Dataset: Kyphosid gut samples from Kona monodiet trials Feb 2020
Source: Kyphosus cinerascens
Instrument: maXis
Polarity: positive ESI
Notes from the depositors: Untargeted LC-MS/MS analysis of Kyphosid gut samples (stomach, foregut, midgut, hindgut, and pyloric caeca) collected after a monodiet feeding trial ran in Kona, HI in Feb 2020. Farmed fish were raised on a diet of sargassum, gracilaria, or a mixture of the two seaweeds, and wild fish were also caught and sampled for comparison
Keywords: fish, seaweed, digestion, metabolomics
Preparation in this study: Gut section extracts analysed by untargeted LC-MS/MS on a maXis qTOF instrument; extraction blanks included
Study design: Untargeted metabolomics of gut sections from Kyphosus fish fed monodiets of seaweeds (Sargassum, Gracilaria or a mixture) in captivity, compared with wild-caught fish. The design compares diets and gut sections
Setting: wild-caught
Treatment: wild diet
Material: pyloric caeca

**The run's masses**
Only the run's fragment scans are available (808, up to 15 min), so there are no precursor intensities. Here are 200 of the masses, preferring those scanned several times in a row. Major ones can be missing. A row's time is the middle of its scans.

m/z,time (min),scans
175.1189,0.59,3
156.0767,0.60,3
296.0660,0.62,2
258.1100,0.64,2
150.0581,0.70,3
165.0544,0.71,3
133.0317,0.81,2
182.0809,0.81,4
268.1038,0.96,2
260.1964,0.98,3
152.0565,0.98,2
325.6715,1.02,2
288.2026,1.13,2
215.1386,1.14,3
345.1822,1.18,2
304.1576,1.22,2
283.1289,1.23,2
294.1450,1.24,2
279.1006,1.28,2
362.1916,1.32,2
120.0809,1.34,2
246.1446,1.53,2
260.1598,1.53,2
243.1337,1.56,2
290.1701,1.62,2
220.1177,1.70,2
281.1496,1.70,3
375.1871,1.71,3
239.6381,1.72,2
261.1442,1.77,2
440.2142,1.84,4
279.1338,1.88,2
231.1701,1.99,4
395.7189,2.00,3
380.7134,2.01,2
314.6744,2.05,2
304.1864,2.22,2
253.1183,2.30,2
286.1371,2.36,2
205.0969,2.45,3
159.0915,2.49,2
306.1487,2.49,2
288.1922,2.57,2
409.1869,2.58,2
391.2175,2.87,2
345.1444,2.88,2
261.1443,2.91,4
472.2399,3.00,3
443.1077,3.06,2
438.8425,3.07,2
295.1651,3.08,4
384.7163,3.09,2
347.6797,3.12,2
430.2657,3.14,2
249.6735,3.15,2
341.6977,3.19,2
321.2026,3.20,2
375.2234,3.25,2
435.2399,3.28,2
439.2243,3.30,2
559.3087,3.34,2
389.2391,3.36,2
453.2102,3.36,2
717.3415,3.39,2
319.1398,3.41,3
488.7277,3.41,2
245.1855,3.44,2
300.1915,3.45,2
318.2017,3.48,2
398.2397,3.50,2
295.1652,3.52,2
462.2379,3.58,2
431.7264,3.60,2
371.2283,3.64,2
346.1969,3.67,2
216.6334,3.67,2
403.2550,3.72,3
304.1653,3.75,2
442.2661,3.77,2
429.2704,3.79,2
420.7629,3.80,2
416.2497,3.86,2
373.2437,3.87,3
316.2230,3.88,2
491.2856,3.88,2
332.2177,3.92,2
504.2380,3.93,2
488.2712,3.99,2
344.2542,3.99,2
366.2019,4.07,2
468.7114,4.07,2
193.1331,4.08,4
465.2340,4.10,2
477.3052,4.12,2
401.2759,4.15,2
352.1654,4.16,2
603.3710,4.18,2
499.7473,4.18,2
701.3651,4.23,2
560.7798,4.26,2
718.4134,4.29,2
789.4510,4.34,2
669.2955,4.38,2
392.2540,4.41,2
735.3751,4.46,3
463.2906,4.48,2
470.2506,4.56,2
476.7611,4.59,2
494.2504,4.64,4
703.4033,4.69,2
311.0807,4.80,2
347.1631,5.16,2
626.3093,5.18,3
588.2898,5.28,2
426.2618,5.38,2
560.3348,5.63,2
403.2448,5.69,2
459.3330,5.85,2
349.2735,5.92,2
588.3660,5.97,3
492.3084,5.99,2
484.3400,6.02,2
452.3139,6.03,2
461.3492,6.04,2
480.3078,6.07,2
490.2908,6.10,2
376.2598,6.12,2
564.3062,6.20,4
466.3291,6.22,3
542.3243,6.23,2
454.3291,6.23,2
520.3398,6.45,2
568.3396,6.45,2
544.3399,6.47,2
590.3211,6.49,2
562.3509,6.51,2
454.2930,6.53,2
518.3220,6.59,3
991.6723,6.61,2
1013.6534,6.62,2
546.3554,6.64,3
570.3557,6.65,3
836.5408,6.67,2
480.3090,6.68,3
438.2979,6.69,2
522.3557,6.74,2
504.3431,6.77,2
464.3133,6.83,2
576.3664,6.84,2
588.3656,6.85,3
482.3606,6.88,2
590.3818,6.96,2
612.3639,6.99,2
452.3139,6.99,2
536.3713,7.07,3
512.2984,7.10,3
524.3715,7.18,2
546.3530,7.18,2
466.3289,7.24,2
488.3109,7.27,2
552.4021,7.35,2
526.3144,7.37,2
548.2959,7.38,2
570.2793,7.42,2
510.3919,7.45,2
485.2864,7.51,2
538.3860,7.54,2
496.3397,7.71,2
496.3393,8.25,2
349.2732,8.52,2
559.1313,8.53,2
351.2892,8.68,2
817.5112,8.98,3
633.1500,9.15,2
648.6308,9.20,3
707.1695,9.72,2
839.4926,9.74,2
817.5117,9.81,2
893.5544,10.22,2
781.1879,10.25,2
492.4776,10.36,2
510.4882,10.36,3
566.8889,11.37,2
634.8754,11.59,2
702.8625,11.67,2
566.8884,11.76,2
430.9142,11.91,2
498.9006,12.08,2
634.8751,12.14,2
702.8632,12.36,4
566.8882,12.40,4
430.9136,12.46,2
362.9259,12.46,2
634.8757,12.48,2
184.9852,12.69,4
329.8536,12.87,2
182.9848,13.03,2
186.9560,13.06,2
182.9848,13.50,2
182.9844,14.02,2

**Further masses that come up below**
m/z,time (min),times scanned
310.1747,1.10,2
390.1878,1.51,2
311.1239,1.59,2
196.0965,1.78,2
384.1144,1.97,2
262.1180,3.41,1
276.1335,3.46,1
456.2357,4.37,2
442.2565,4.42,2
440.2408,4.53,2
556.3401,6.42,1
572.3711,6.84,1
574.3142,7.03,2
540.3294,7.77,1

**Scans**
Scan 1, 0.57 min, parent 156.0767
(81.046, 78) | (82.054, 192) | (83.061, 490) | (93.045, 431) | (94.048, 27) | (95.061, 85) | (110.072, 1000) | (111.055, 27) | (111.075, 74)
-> Neutral formula C6H9N3O2 ([M+H]+); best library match histidine, SMILES NC(Cc1cnc[nH]1)C(=O)O. Compound class: Organic acids and derivatives > Carboxylic acids and derivatives.
Peak assignments:
- 111.055 C5H7N2O+
- 110.072 C5H8N3+ histidine immonium
- 95.061 C5H7N2+
- 93.045 C5H5N2+
- 83.061 C4H7N2+
- 81.046 C4H5N2+

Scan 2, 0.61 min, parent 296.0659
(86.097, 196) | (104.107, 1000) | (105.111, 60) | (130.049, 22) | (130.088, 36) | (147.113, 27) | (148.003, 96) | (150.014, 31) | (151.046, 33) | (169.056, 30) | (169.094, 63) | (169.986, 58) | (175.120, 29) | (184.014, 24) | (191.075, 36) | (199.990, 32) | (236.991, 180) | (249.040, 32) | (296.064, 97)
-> [M+K]+ of C8H20NO6P, probably Glycero-3-phosphocholine, C[N+](C)(C)CCOP(=O)([O-])OCC(O)CO. (p = 0.89). Likely class: Glycerophospholipids. A better scan would help confirm this.
Peak assignments:
- 296.064 C8H20KNO6P+ (precursor)
- 104.107 C5H14NO+ choline
- 86.097 C5H12N+
Chance of each structure for C8H20NO6P [M+K]+:
- Glycero-3-phosphocholine, C[N+](C)(C)CCOP(=O)([O-])OCC(O)CO: 0.89
- not listed: 0.11

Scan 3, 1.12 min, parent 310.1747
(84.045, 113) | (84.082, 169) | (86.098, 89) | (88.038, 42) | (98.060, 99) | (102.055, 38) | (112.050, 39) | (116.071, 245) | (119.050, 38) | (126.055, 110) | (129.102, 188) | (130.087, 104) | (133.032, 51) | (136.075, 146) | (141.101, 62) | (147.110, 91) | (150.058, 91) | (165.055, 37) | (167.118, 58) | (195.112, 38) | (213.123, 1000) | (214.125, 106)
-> [M+H]+ of C15H23N3O4; a weak lead is Pro-Pro-Pro, O=C(O)C1CCCN1C(=O)C1CCCN1C(=O)C1CCCN1 or something close to it. (p = 0.51).
Peak assignments:
- 213.123 C10H17N2O3+
- 167.118 C9H15N2O+
- 130.087 C6H12NO2+
- 126.055 C6H8NO2+
- 116.071 C5H10NO2+
- 98.060 C5H8NO+
- 84.045 C4H6NO+

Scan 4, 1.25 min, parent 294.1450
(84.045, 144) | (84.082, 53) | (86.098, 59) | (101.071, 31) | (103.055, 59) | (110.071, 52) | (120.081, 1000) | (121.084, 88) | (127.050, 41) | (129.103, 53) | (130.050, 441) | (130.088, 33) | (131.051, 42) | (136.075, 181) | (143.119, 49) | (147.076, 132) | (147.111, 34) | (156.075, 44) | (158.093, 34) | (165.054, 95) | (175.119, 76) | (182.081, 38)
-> Tentative: Phe-Gln (C14H19N3O4, [M+H]+), NC(=O)CCC(NC(=O)C(N)Cc1ccccc1)C(=O)O, or a close isomer. Belongs to Carboxylic acids and derivatives.
Peak assignments:
- 147.076 C5H11N2O3+
- 136.075 C8H10NO+
- 130.050 C5H8NO3+
- 84.045 C4H6NO+

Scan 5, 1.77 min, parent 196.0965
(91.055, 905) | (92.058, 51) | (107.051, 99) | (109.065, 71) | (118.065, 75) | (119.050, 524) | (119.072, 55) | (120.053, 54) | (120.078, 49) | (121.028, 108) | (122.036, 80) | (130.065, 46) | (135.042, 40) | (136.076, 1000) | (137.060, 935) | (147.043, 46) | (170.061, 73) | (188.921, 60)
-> Neutral formula C10H13NO3 ([M+H]+); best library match Tyrosine methyl ester, SMILES COC(=O)C(N)Cc1ccc(O)cc1. Class: Organic acids and derivatives > Carboxylic acids and derivatives.
Peak assignments:
- 137.060 C8H9O2+
- 136.076 C8H10NO+ tyrosine immonium
- 121.028 C7H5O2+
- 119.050 C8H7O+
- 118.065 C8H8N+
- 109.065 C7H9O+
- 91.055 C7H7+ benzyl/tropylium

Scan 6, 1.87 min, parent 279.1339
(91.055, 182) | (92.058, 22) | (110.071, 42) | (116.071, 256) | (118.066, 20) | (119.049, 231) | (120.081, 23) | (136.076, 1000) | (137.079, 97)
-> C14H18N2O4, [M+H]+: tyrosyl-proline or an isomer (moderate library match). NC(Cc1ccc(O)cc1)C(=O)N1CCCC1C(=O)O. (Organic acids and derivatives > Carboxylic acids and derivatives).
Peak assignments:
- 136.076 C8H10NO+
- 119.049 C8H7O+
- 118.066 C8H8N+
- 116.071 C5H10NO2+
- 91.055 C7H7+

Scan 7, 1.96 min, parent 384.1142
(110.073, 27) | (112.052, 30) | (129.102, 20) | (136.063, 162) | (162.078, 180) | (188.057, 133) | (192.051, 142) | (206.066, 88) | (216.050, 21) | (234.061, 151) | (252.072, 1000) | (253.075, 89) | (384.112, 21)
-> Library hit: S-N6-succinyladenosine; C14H17N5O8; [M+H]+; O=C(O)CC(Nc1ncnc2c1ncn2C1OC(CO)C(O)C1O)C(=O)O. Class: Purine nucleosides.
Peak assignments:
- 384.112 C14H18N5O8+ (precursor)
- 234.061 C8H12NO7+
- 216.050 C8H10NO6+
- 206.066 C7H12NO6+
- 188.057 C8H6N5O+
- 162.078 C7H8N5+
- 136.063 C5H6N5+ protonated adenine

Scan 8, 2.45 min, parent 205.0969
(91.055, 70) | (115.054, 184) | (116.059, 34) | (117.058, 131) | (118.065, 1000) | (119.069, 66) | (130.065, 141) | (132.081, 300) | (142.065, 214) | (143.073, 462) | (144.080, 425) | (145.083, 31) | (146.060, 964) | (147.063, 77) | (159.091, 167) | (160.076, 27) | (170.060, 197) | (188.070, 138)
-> Neutral formula C11H12N2O2 ([M+H]+); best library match Tryptophan, SMILES c1(CC(N)C(=O)O)c[nH]c2ccccc12. Class: Indoles and derivatives.
Peak assignments:
- 188.070 C11H10NO2+
- 170.060 C11H8NO+
- 159.091 C10H11N2+ tryptophan immonium
- 146.060 C9H8NO+
- 144.080 C10H10N+
- 143.073 C10H9N+•
- 142.065 C10H8N+
- 132.081 C9H10N+
- 130.065 C9H8N+ indolylmethyl (quinolinium)
- 118.065 C8H8N+
- 117.058 C8H7N+•
- 115.054 C9H7+
- 91.055 C7H7+

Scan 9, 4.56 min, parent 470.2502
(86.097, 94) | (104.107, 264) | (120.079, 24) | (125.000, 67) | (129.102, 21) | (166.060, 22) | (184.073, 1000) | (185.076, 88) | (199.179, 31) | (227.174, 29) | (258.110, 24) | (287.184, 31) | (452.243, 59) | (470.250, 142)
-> A weak lead: LPC 12:1;O2, C20H40NO9P, [M+H]+. (p = 0.55).
Peak assignments:
- 470.250 C20H41NO9P+ (precursor)
- 452.243 C20H39NO8P+
- 184.073 C5H15NO4P+
- 125.000 C2H6O4P+
- 104.107 C5H14NO+
- 86.097 C5H12N+

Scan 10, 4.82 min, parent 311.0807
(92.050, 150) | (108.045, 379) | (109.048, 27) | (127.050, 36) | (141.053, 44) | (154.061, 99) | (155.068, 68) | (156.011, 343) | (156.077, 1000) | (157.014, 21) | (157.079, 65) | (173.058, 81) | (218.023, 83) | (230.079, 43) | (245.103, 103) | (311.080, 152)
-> [M+H]+ of C12H14N4O4S, probably Sulfadimethoxine, COc1cc(NS(=O)(=O)c2ccc(N)cc2)nc(OC)n1. (p = 0.79). Likely class: Benzene and substituted derivatives.
Peak assignments:
- 311.080 C12H15N4O4S+ (precursor)
- 245.103 C12H13N4O2+
- 218.023 C6H8N3O4S+
- 156.077 C6H10N3O2+
- 156.011 C6H6NO2S+
- 154.061 C6H8N3O2+
- 108.045 C6H6NO+
- 92.050 C6H6N+
Chance of each structure for C12H14N4O4S [M+H]+:
- Sulfadimethoxine, COc1cc(NS(=O)(=O)c2ccc(N)cc2)nc(OC)n1: 0.79
- sulphamoprine, COc1cc(OC)nc(NS(=O)(=O)c2ccc(N)cc2)n1: 0.09
- Sulfadoxine, COc1ncnc(NS(=O)(=O)c2ccc(N)cc2)c1OC: 0.05
- not listed: 0.07

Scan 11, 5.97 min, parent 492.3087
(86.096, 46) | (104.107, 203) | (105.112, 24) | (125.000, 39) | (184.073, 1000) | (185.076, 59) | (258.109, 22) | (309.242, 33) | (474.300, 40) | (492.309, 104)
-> LPC 16:2, C24H46NO7P, [M+H]+; lysophosphatidylcholine by its class-specific fragments.
Peak assignments:
- 492.309 C24H47NO7P+ (precursor)
- 474.300 C24H45NO6P+
- 184.073 C5H15NO4P+
- 104.107 C5H14NO+
- 86.096 C5H12N+

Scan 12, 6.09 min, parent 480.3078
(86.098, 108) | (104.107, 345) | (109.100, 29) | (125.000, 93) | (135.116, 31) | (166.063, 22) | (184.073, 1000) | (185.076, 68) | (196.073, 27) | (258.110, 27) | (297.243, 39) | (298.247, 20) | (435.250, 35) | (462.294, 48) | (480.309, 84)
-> Fragments are those of a lysophosphatidylcholine. Mass fits LPC 15:1, C23H46NO7P, as [M+H]+.
Peak assignments:
- 480.309 C23H47NO7P+ (precursor)
- 184.073 C5H15NO4P+
- 125.000 C2H6O4P+
- 104.107 C5H14NO+

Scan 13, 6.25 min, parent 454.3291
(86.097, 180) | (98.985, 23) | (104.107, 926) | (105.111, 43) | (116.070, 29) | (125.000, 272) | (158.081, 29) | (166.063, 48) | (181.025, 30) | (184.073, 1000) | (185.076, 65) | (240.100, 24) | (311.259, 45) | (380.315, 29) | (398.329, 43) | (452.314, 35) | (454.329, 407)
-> Likely the lipid LPC O-14:0 (C22H48NO6P, [M+H]+). (p = 0.80).
Peak assignments:
- 454.329 C22H49NO6P+ (precursor)
- 311.259 C19H35O3+
- 184.073 C5H15NO4P+
- 166.063 C5H13NO3P+
- 125.000 C2H6O4P+
- 104.107 C5H14NO+
- 86.097 C5H12N+

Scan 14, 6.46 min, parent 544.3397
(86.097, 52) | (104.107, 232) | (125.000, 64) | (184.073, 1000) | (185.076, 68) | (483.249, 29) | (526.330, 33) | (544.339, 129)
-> lysophosphatidylcholine; LPC 20:4; C28H50NO7P; [M+H]+. Double-bond position and branching are not determined.
Peak assignments:
- 544.339 C28H51NO7P+ (precursor)
- 184.073 C5H15NO4P+
- 125.000 C2H6O4P+
- 104.107 C5H14NO+
- 86.097 C5H12N+

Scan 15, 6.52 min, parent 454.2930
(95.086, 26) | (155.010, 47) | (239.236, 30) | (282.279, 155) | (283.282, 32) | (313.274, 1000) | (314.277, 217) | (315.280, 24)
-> Fragments are those of a lysophosphatidylethanolamine. Mass fits LPE 16:0, C21H44NO7P, as [M+H]+.
Peak assignments:
- 313.274 C19H37O3+
- 282.279 C18H36NO+
- 155.010 C3H8O5P+

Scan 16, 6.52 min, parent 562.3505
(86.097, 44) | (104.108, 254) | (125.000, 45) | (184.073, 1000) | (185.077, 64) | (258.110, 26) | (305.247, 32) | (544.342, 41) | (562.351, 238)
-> Likely the lipid PC 20:2 (C28H52NO8P, [M+H]+). (p = 0.82).
Peak assignments:
- 562.351 C28H53NO8P+ (precursor)
- 544.342 C28H51NO7P+
- 184.073 C5H15NO4P+
- 125.000 C2H6O4P+
- 104.108 C5H14NO+
- 86.097 C5H12N+

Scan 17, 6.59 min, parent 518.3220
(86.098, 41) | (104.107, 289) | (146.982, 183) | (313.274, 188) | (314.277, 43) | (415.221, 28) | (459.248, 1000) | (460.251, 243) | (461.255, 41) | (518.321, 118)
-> [M+Na]+ of C24H50NO7P. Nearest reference: LPC 16:0; the fit is partial. Belongs to lysophosphatidylcholine.
Peak assignments:
- 518.321 C24H50NNaO7P+ (precursor)
- 459.248 C21H41NaO7P+
- 415.221 C19H37NaO6P+
- 313.274 C19H37O3+
- 146.982 C2H5NaO4P+
- 104.107 C5H14NO+
- 86.098 C5H12N+

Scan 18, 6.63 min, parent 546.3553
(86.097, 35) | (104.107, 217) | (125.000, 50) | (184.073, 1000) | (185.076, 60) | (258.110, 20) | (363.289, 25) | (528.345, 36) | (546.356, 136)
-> Level 3: LPC 20:3 | C28H52NO7P | [M+H]+.
Peak assignments:
- 546.356 C28H53NO7P+ (precursor)
- 184.073 C5H15NO4P+
- 125.000 C2H6O4P+
- 104.107 C5H14NO+

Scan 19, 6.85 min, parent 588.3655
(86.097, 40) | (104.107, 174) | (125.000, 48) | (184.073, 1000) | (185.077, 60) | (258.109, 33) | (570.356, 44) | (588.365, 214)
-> [M+H]+ of PC 22:3, C30H54NO8P. (p = 0.93).
Peak assignments:
- 588.365 C30H55NO8P+ (precursor)
- 570.356 C30H53NO7P+
- 184.073 C5H15NO4P+
- 125.000 C2H6O4P+
- 104.107 C5H14NO+
- 86.097 C5H12N+

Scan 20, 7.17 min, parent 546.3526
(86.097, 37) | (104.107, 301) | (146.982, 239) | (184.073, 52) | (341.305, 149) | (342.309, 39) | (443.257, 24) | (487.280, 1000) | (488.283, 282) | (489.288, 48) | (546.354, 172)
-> C26H54NO7P, seen as [M+Na]+: LPC 18:0. Branching and the place of the chain on the backbone are not determined. Belongs to lysophosphatidylcholine.
Peak assignments:
- 546.354 C26H54NNaO7P+ (precursor)
- 487.280 C23H45NaO7P+
- 341.305 C21H41O3+
- 146.982 C2H5NaO4P+
- 104.107 C5H14NO+
- 86.097 C5H12N+

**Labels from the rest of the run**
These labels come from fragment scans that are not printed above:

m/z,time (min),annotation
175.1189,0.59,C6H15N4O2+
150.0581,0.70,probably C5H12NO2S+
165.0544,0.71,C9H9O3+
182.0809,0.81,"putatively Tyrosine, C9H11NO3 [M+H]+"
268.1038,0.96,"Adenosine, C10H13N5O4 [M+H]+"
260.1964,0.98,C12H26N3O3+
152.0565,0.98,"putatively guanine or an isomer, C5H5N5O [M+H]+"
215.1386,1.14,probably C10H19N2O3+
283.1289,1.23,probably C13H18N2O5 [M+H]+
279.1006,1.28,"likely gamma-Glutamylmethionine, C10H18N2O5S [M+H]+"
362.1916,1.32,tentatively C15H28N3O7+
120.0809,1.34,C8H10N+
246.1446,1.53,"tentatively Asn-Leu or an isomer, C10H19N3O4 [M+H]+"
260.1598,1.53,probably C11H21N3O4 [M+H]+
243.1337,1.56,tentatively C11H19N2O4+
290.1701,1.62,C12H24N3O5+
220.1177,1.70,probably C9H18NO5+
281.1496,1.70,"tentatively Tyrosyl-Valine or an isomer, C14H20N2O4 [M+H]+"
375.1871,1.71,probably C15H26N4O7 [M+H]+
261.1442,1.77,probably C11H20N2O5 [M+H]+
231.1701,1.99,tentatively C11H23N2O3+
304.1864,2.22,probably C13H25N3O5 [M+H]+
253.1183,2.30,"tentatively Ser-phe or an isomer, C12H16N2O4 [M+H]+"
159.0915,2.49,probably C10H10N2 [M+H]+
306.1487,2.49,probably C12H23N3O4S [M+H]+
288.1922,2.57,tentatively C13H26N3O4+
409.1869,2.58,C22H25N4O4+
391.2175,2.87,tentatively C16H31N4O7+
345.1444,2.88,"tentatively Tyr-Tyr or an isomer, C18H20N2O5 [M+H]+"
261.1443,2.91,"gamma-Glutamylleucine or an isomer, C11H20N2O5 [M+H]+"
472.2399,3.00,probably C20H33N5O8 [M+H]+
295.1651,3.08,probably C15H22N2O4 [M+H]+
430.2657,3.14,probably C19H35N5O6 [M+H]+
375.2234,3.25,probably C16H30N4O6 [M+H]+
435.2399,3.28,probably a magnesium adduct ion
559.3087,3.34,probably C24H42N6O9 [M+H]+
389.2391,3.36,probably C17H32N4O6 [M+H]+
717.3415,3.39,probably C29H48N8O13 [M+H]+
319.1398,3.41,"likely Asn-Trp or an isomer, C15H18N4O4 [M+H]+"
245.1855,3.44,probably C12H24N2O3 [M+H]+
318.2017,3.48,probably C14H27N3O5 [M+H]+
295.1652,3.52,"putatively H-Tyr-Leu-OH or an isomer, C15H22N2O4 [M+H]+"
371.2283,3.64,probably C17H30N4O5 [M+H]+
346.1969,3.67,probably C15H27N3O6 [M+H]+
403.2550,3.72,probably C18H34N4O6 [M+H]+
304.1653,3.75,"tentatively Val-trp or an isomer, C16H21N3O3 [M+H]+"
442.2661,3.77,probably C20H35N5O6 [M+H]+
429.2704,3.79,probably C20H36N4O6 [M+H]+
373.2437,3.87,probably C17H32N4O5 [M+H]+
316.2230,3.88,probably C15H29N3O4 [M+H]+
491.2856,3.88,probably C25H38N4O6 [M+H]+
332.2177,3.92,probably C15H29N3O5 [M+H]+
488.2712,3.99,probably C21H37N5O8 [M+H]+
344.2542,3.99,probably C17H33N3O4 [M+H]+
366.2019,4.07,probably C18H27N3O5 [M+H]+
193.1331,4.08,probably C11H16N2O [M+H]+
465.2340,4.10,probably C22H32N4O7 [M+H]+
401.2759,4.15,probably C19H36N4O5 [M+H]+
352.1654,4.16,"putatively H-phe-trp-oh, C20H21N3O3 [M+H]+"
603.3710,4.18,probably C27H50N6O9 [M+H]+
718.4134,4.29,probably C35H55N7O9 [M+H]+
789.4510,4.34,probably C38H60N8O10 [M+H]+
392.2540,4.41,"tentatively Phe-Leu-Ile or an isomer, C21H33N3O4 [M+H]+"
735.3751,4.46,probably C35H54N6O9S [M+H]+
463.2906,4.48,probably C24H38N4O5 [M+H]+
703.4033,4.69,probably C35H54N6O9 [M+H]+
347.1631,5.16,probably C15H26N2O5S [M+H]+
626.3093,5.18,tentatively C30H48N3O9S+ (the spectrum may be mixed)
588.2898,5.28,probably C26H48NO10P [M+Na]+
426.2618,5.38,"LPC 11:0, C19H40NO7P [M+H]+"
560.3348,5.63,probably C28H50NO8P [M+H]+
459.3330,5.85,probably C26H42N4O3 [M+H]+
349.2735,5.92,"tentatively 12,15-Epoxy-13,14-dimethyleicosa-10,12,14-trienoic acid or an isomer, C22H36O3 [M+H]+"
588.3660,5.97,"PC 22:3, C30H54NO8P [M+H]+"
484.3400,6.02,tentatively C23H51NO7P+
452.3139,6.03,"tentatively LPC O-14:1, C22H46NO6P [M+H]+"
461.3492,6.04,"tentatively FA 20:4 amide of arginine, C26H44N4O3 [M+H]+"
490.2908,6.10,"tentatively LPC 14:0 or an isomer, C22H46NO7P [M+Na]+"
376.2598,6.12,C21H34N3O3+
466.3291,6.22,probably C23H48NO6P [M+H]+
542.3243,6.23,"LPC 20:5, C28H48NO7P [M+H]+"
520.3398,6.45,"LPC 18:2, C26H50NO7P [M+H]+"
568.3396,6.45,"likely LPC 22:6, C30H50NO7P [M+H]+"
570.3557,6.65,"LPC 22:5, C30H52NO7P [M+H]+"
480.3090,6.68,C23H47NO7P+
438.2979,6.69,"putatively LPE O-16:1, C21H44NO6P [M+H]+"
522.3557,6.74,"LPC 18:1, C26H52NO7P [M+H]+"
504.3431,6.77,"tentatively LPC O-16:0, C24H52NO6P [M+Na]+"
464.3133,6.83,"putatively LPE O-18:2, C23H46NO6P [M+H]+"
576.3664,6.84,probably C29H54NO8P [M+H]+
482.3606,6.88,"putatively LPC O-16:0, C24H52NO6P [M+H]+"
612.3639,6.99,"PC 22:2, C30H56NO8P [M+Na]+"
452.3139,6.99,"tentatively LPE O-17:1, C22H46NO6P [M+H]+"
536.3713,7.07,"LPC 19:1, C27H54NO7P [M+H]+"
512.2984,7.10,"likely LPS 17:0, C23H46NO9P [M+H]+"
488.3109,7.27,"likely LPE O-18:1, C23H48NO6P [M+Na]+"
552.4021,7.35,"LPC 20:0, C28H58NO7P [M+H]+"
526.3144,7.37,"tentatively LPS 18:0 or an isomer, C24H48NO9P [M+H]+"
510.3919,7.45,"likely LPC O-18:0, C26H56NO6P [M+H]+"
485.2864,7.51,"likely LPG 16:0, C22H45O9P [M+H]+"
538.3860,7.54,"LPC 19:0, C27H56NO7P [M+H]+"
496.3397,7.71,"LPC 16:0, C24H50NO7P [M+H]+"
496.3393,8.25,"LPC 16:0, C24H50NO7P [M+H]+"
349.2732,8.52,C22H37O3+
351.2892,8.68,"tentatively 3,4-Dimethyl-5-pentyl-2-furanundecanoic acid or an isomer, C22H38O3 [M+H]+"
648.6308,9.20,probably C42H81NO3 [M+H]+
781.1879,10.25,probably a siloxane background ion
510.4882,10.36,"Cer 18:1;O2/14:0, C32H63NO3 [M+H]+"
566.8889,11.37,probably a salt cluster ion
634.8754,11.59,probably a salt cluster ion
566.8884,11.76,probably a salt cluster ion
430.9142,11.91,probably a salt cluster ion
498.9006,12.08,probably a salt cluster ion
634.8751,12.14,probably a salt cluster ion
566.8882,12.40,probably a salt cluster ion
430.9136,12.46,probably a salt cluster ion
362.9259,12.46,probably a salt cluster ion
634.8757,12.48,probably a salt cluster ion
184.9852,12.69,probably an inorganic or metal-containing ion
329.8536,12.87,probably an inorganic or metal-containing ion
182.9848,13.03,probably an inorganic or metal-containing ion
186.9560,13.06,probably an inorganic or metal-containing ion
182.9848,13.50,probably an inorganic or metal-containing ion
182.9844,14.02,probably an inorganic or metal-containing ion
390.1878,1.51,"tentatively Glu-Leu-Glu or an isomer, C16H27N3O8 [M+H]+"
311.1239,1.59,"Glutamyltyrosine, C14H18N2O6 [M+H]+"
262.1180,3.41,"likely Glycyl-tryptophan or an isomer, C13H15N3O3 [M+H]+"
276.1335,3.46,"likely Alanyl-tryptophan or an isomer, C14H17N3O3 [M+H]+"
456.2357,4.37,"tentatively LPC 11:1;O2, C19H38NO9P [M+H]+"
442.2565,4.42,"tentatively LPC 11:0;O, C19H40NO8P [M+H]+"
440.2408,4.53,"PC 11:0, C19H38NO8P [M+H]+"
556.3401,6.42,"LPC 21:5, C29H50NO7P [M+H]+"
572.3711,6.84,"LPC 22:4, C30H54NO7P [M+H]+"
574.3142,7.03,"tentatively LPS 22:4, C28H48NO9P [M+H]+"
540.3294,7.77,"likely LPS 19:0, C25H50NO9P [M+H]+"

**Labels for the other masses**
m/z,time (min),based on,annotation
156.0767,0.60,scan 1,"putatively histidine, C6H9N3O2 [M+H]+"
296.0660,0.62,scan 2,"likely Glycero-3-phosphocholine, C8H20NO6P [M+K]+"
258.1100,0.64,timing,probably [M+H]+ of the molecule that gives 296.0660 (likely Glycero-3-phosphocholine)
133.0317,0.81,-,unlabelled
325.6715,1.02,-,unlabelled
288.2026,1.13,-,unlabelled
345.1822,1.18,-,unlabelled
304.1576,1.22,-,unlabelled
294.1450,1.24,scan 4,"tentatively Phe-Gln or an isomer, C14H19N3O4 [M+H]+"
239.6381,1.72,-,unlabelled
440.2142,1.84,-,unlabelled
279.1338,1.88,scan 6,"tentatively tyrosyl-proline or an isomer, C14H18N2O4 [M+H]+"
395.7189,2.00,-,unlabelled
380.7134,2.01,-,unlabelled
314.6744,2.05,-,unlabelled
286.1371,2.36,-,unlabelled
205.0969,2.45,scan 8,"putatively Tryptophan, C11H12N2O2 [M+H]+"
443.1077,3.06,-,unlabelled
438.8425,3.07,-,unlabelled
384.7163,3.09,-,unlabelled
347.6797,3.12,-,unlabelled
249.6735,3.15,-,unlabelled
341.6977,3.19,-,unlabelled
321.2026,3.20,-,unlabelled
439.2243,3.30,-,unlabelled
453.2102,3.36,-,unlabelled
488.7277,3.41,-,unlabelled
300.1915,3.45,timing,probably [M+H-H2O]+ of the molecule that gives 318.2017 (C14H27N3O5)
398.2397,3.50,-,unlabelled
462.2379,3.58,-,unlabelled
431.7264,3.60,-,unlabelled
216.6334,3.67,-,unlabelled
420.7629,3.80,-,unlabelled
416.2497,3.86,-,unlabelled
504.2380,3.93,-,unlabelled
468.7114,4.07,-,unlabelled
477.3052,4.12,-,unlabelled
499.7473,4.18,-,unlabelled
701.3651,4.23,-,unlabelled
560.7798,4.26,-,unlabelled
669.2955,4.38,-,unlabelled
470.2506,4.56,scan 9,"tentatively LPC 12:1;O2, C20H40NO9P [M+H]+"
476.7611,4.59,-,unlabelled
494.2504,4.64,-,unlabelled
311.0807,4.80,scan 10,"likely Sulfadimethoxine, C12H14N4O4S [M+H]+, often an added standard"
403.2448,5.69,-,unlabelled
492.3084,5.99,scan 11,"LPC 16:2, C24H46NO7P [M+H]+"
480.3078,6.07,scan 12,"LPC 15:1, C23H46NO7P [M+H]+"
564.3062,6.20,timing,probably [M+Na]+ of the molecule that gives 542.3243 (LPC 20:5)
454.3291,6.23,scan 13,"likely LPC O-14:0, C22H48NO6P [M+H]+"
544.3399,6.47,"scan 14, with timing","LPC 20:4, C28H50NO7P [M+H]+, though it may just be [M+H-H2O]+ of the molecule that gives 562.3509 (likely PC 20:2)"
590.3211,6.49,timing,probably [M+Na]+ of the molecule that gives 568.3396 (likely LPC 22:6)
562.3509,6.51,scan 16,"likely PC 20:2, C28H52NO8P [M+H]+"
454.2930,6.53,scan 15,"LPE 16:0, C21H44NO7P [M+H]+"
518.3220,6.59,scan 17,"tentatively LPC 16:0 or an isomer, C24H50NO7P [M+Na]+"
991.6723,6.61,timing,probably [2M+H]+ of the molecule that gives 518.3220 (tentatively LPC 16:0 or an isomer)
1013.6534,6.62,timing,probably [2M+Na]+ of the molecule that gives 518.3220 (tentatively LPC 16:0 or an isomer)
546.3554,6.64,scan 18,"LPC 20:3, C28H52NO7P [M+H]+"
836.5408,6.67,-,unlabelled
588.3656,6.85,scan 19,"PC 22:3, C30H54NO8P [M+H]+"
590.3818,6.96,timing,probably [M+H]+ of the molecule that gives 612.3639 (PC 22:2)
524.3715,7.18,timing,probably [M+H]+ of the molecule that gives 546.3530 (putatively LPC 18:0)
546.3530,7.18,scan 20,"putatively LPC 18:0, C26H54NO7P [M+Na]+"
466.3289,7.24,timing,probably [M+H]+ of the molecule that gives 488.3109 (likely LPE O-18:1)
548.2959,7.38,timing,probably [M+Na]+ of the molecule that gives 526.3144 (tentatively LPS 18:0 or an isomer)
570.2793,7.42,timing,probably [M+2Na-H]+ of the molecule that gives 526.3144 (tentatively LPS 18:0 or an isomer)
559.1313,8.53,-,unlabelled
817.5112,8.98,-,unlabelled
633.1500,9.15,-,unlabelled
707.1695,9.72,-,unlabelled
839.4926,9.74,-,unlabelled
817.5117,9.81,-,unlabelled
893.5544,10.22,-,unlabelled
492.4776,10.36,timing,probably [M+H-H2O]+ of the molecule that gives 510.4882 (Cer 18:1;O2/14:0)
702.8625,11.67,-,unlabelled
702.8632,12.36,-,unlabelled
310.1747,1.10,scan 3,"tentatively Pro-Pro-Pro or an isomer, C15H23N3O4 [M+H]+"
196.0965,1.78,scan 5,"putatively Tyrosine methyl ester, C10H13NO3 [M+H]+"
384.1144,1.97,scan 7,"putatively S-N6-succinyladenosine, C14H17N5O8 [M+H]+"

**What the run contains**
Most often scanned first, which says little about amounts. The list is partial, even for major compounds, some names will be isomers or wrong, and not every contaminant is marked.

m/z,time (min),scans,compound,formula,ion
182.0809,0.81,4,putatively Tyrosine,C9H11NO3,[M+H]+
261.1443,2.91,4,gamma-Glutamylleucine or an isomer,C11H20N2O5,[M+H]+
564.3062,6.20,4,LPC 20:5,C28H48NO7P,probably [M+Na]+
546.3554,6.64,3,LPC 20:3,C28H52NO7P,[M+H]+
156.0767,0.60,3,putatively histidine,C6H9N3O2,[M+H]+
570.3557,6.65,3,LPC 22:5,C30H52NO7P,[M+H]+
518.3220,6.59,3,tentatively LPC 16:0 or an isomer,C24H50NO7P,[M+Na]+
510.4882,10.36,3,Cer 18:1;O2/14:0,C32H63NO3,[M+H]+
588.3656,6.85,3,PC 22:3,C30H54NO8P,[M+H]+
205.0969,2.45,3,putatively Tryptophan,C11H12N2O2,[M+H]+
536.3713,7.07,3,LPC 19:1,C27H54NO7P,[M+H]+
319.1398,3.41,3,likely Asn-Trp or an isomer,C15H18N4O4,[M+H]+
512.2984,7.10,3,likely LPS 17:0,C23H46NO9P,[M+H]+
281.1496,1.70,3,tentatively Tyrosyl-Valine or an isomer,C14H20N2O4,[M+H]+
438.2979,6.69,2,putatively LPE O-16:1,C21H44NO6P,[M+H]+
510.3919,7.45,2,likely LPC O-18:0,C26H56NO6P,[M+H]+
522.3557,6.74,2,LPC 18:1,C26H52NO7P,[M+H]+
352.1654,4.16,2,putatively H-phe-trp-oh,C20H21N3O3,[M+H]+
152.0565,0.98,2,putatively guanine or an isomer,C5H5N5O,[M+H]+
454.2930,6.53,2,LPE 16:0,C21H44NO7P,[M+H]+
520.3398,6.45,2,LPC 18:2,C26H50NO7P,[M+H]+
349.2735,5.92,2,"tentatively 12,15-Epoxy-13,14-dimethyleicosa-10,12,14-trienoic acid or an isomer",C22H36O3,[M+H]+
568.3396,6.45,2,likely LPC 22:6,C30H50NO7P,[M+H]+
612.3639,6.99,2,PC 22:2,C30H56NO8P,[M+Na]+
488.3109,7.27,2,likely LPE O-18:1,C23H48NO6P,[M+Na]+
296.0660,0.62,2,likely Glycero-3-phosphocholine,C8H20NO6P,[M+K]+
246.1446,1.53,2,tentatively Asn-Leu or an isomer,C10H19N3O4,[M+H]+
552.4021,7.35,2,LPC 20:0,C28H58NO7P,[M+H]+
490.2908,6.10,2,tentatively LPC 14:0 or an isomer,C22H46NO7P,[M+Na]+
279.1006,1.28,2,likely gamma-Glutamylmethionine,C10H18N2O5S,[M+H]+
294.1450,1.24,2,tentatively Phe-Gln or an isomer,C14H19N3O4,[M+H]+
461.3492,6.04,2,tentatively FA 20:4 amide of arginine,C26H44N4O3,[M+H]+
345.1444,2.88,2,tentatively Tyr-Tyr or an isomer,C18H20N2O5,[M+H]+
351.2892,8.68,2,"tentatively 3,4-Dimethyl-5-pentyl-2-furanundecanoic acid or an isomer",C22H38O3,[M+H]+
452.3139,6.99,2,tentatively LPE O-17:1,C22H46NO6P,[M+H]+
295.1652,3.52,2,putatively H-Tyr-Leu-OH or an isomer,C15H22N2O4,[M+H]+
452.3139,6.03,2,tentatively LPC O-14:1,C22H46NO6P,[M+H]+
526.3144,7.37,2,tentatively LPS 18:0 or an isomer,C24H48NO9P,[M+H]+
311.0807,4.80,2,"likely Sulfadimethoxine, often an added standard",C12H14N4O4S,[M+H]+
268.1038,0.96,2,Adenosine,C10H13N5O4,[M+H]+
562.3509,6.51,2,likely PC 20:2,C28H52NO8P,[M+H]+
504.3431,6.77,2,tentatively LPC O-16:0,C24H52NO6P,[M+Na]+
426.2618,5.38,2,LPC 11:0,C19H40NO7P,[M+H]+
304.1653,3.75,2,tentatively Val-trp or an isomer,C16H21N3O3,[M+H]+
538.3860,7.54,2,LPC 19:0,C27H56NO7P,[M+H]+
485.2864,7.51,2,likely LPG 16:0,C22H45O9P,[M+H]+
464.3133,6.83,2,putatively LPE O-18:2,C23H46NO6P,[M+H]+
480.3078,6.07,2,LPC 15:1,C23H46NO7P,[M+H]+
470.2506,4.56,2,tentatively LPC 12:1;O2,C20H40NO9P,[M+H]+
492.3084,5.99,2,LPC 16:2,C24H46NO7P,[M+H]+
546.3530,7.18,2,putatively LPC 18:0,C26H54NO7P,[M+Na]+
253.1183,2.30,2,tentatively Ser-phe or an isomer,C12H16N2O4,[M+H]+
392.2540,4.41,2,tentatively Phe-Leu-Ile or an isomer,C21H33N3O4,[M+H]+
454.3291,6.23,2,likely LPC O-14:0,C22H48NO6P,[M+H]+
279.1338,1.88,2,tentatively tyrosyl-proline or an isomer,C14H18N2O4,[M+H]+
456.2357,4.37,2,tentatively LPC 11:1;O2,C19H38NO9P,[M+H]+
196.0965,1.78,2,putatively Tyrosine methyl ester,C10H13NO3,[M+H]+
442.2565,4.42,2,tentatively LPC 11:0;O,C19H40NO8P,[M+H]+
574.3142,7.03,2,tentatively LPS 22:4,C28H48NO9P,[M+H]+
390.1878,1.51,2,tentatively Glu-Leu-Glu or an isomer,C16H27N3O8,[M+H]+
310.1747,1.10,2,tentatively Pro-Pro-Pro or an isomer,C15H23N3O4,[M+H]+
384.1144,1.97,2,putatively S-N6-succinyladenosine,C14H17N5O8,[M+H]+
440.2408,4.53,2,PC 11:0,C19H38NO8P,[M+H]+
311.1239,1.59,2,Glutamyltyrosine,C14H18N2O6,[M+H]+
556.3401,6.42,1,LPC 21:5,C29H50NO7P,[M+H]+
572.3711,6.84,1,LPC 22:4,C30H54NO7P,[M+H]+
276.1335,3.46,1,likely Alanyl-tryptophan or an isomer,C14H17N3O3,[M+H]+
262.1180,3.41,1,likely Glycyl-tryptophan or an isomer,C13H15N3O3,[M+H]+
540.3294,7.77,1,likely LPS 19:0,C25H50NO9P,[M+H]+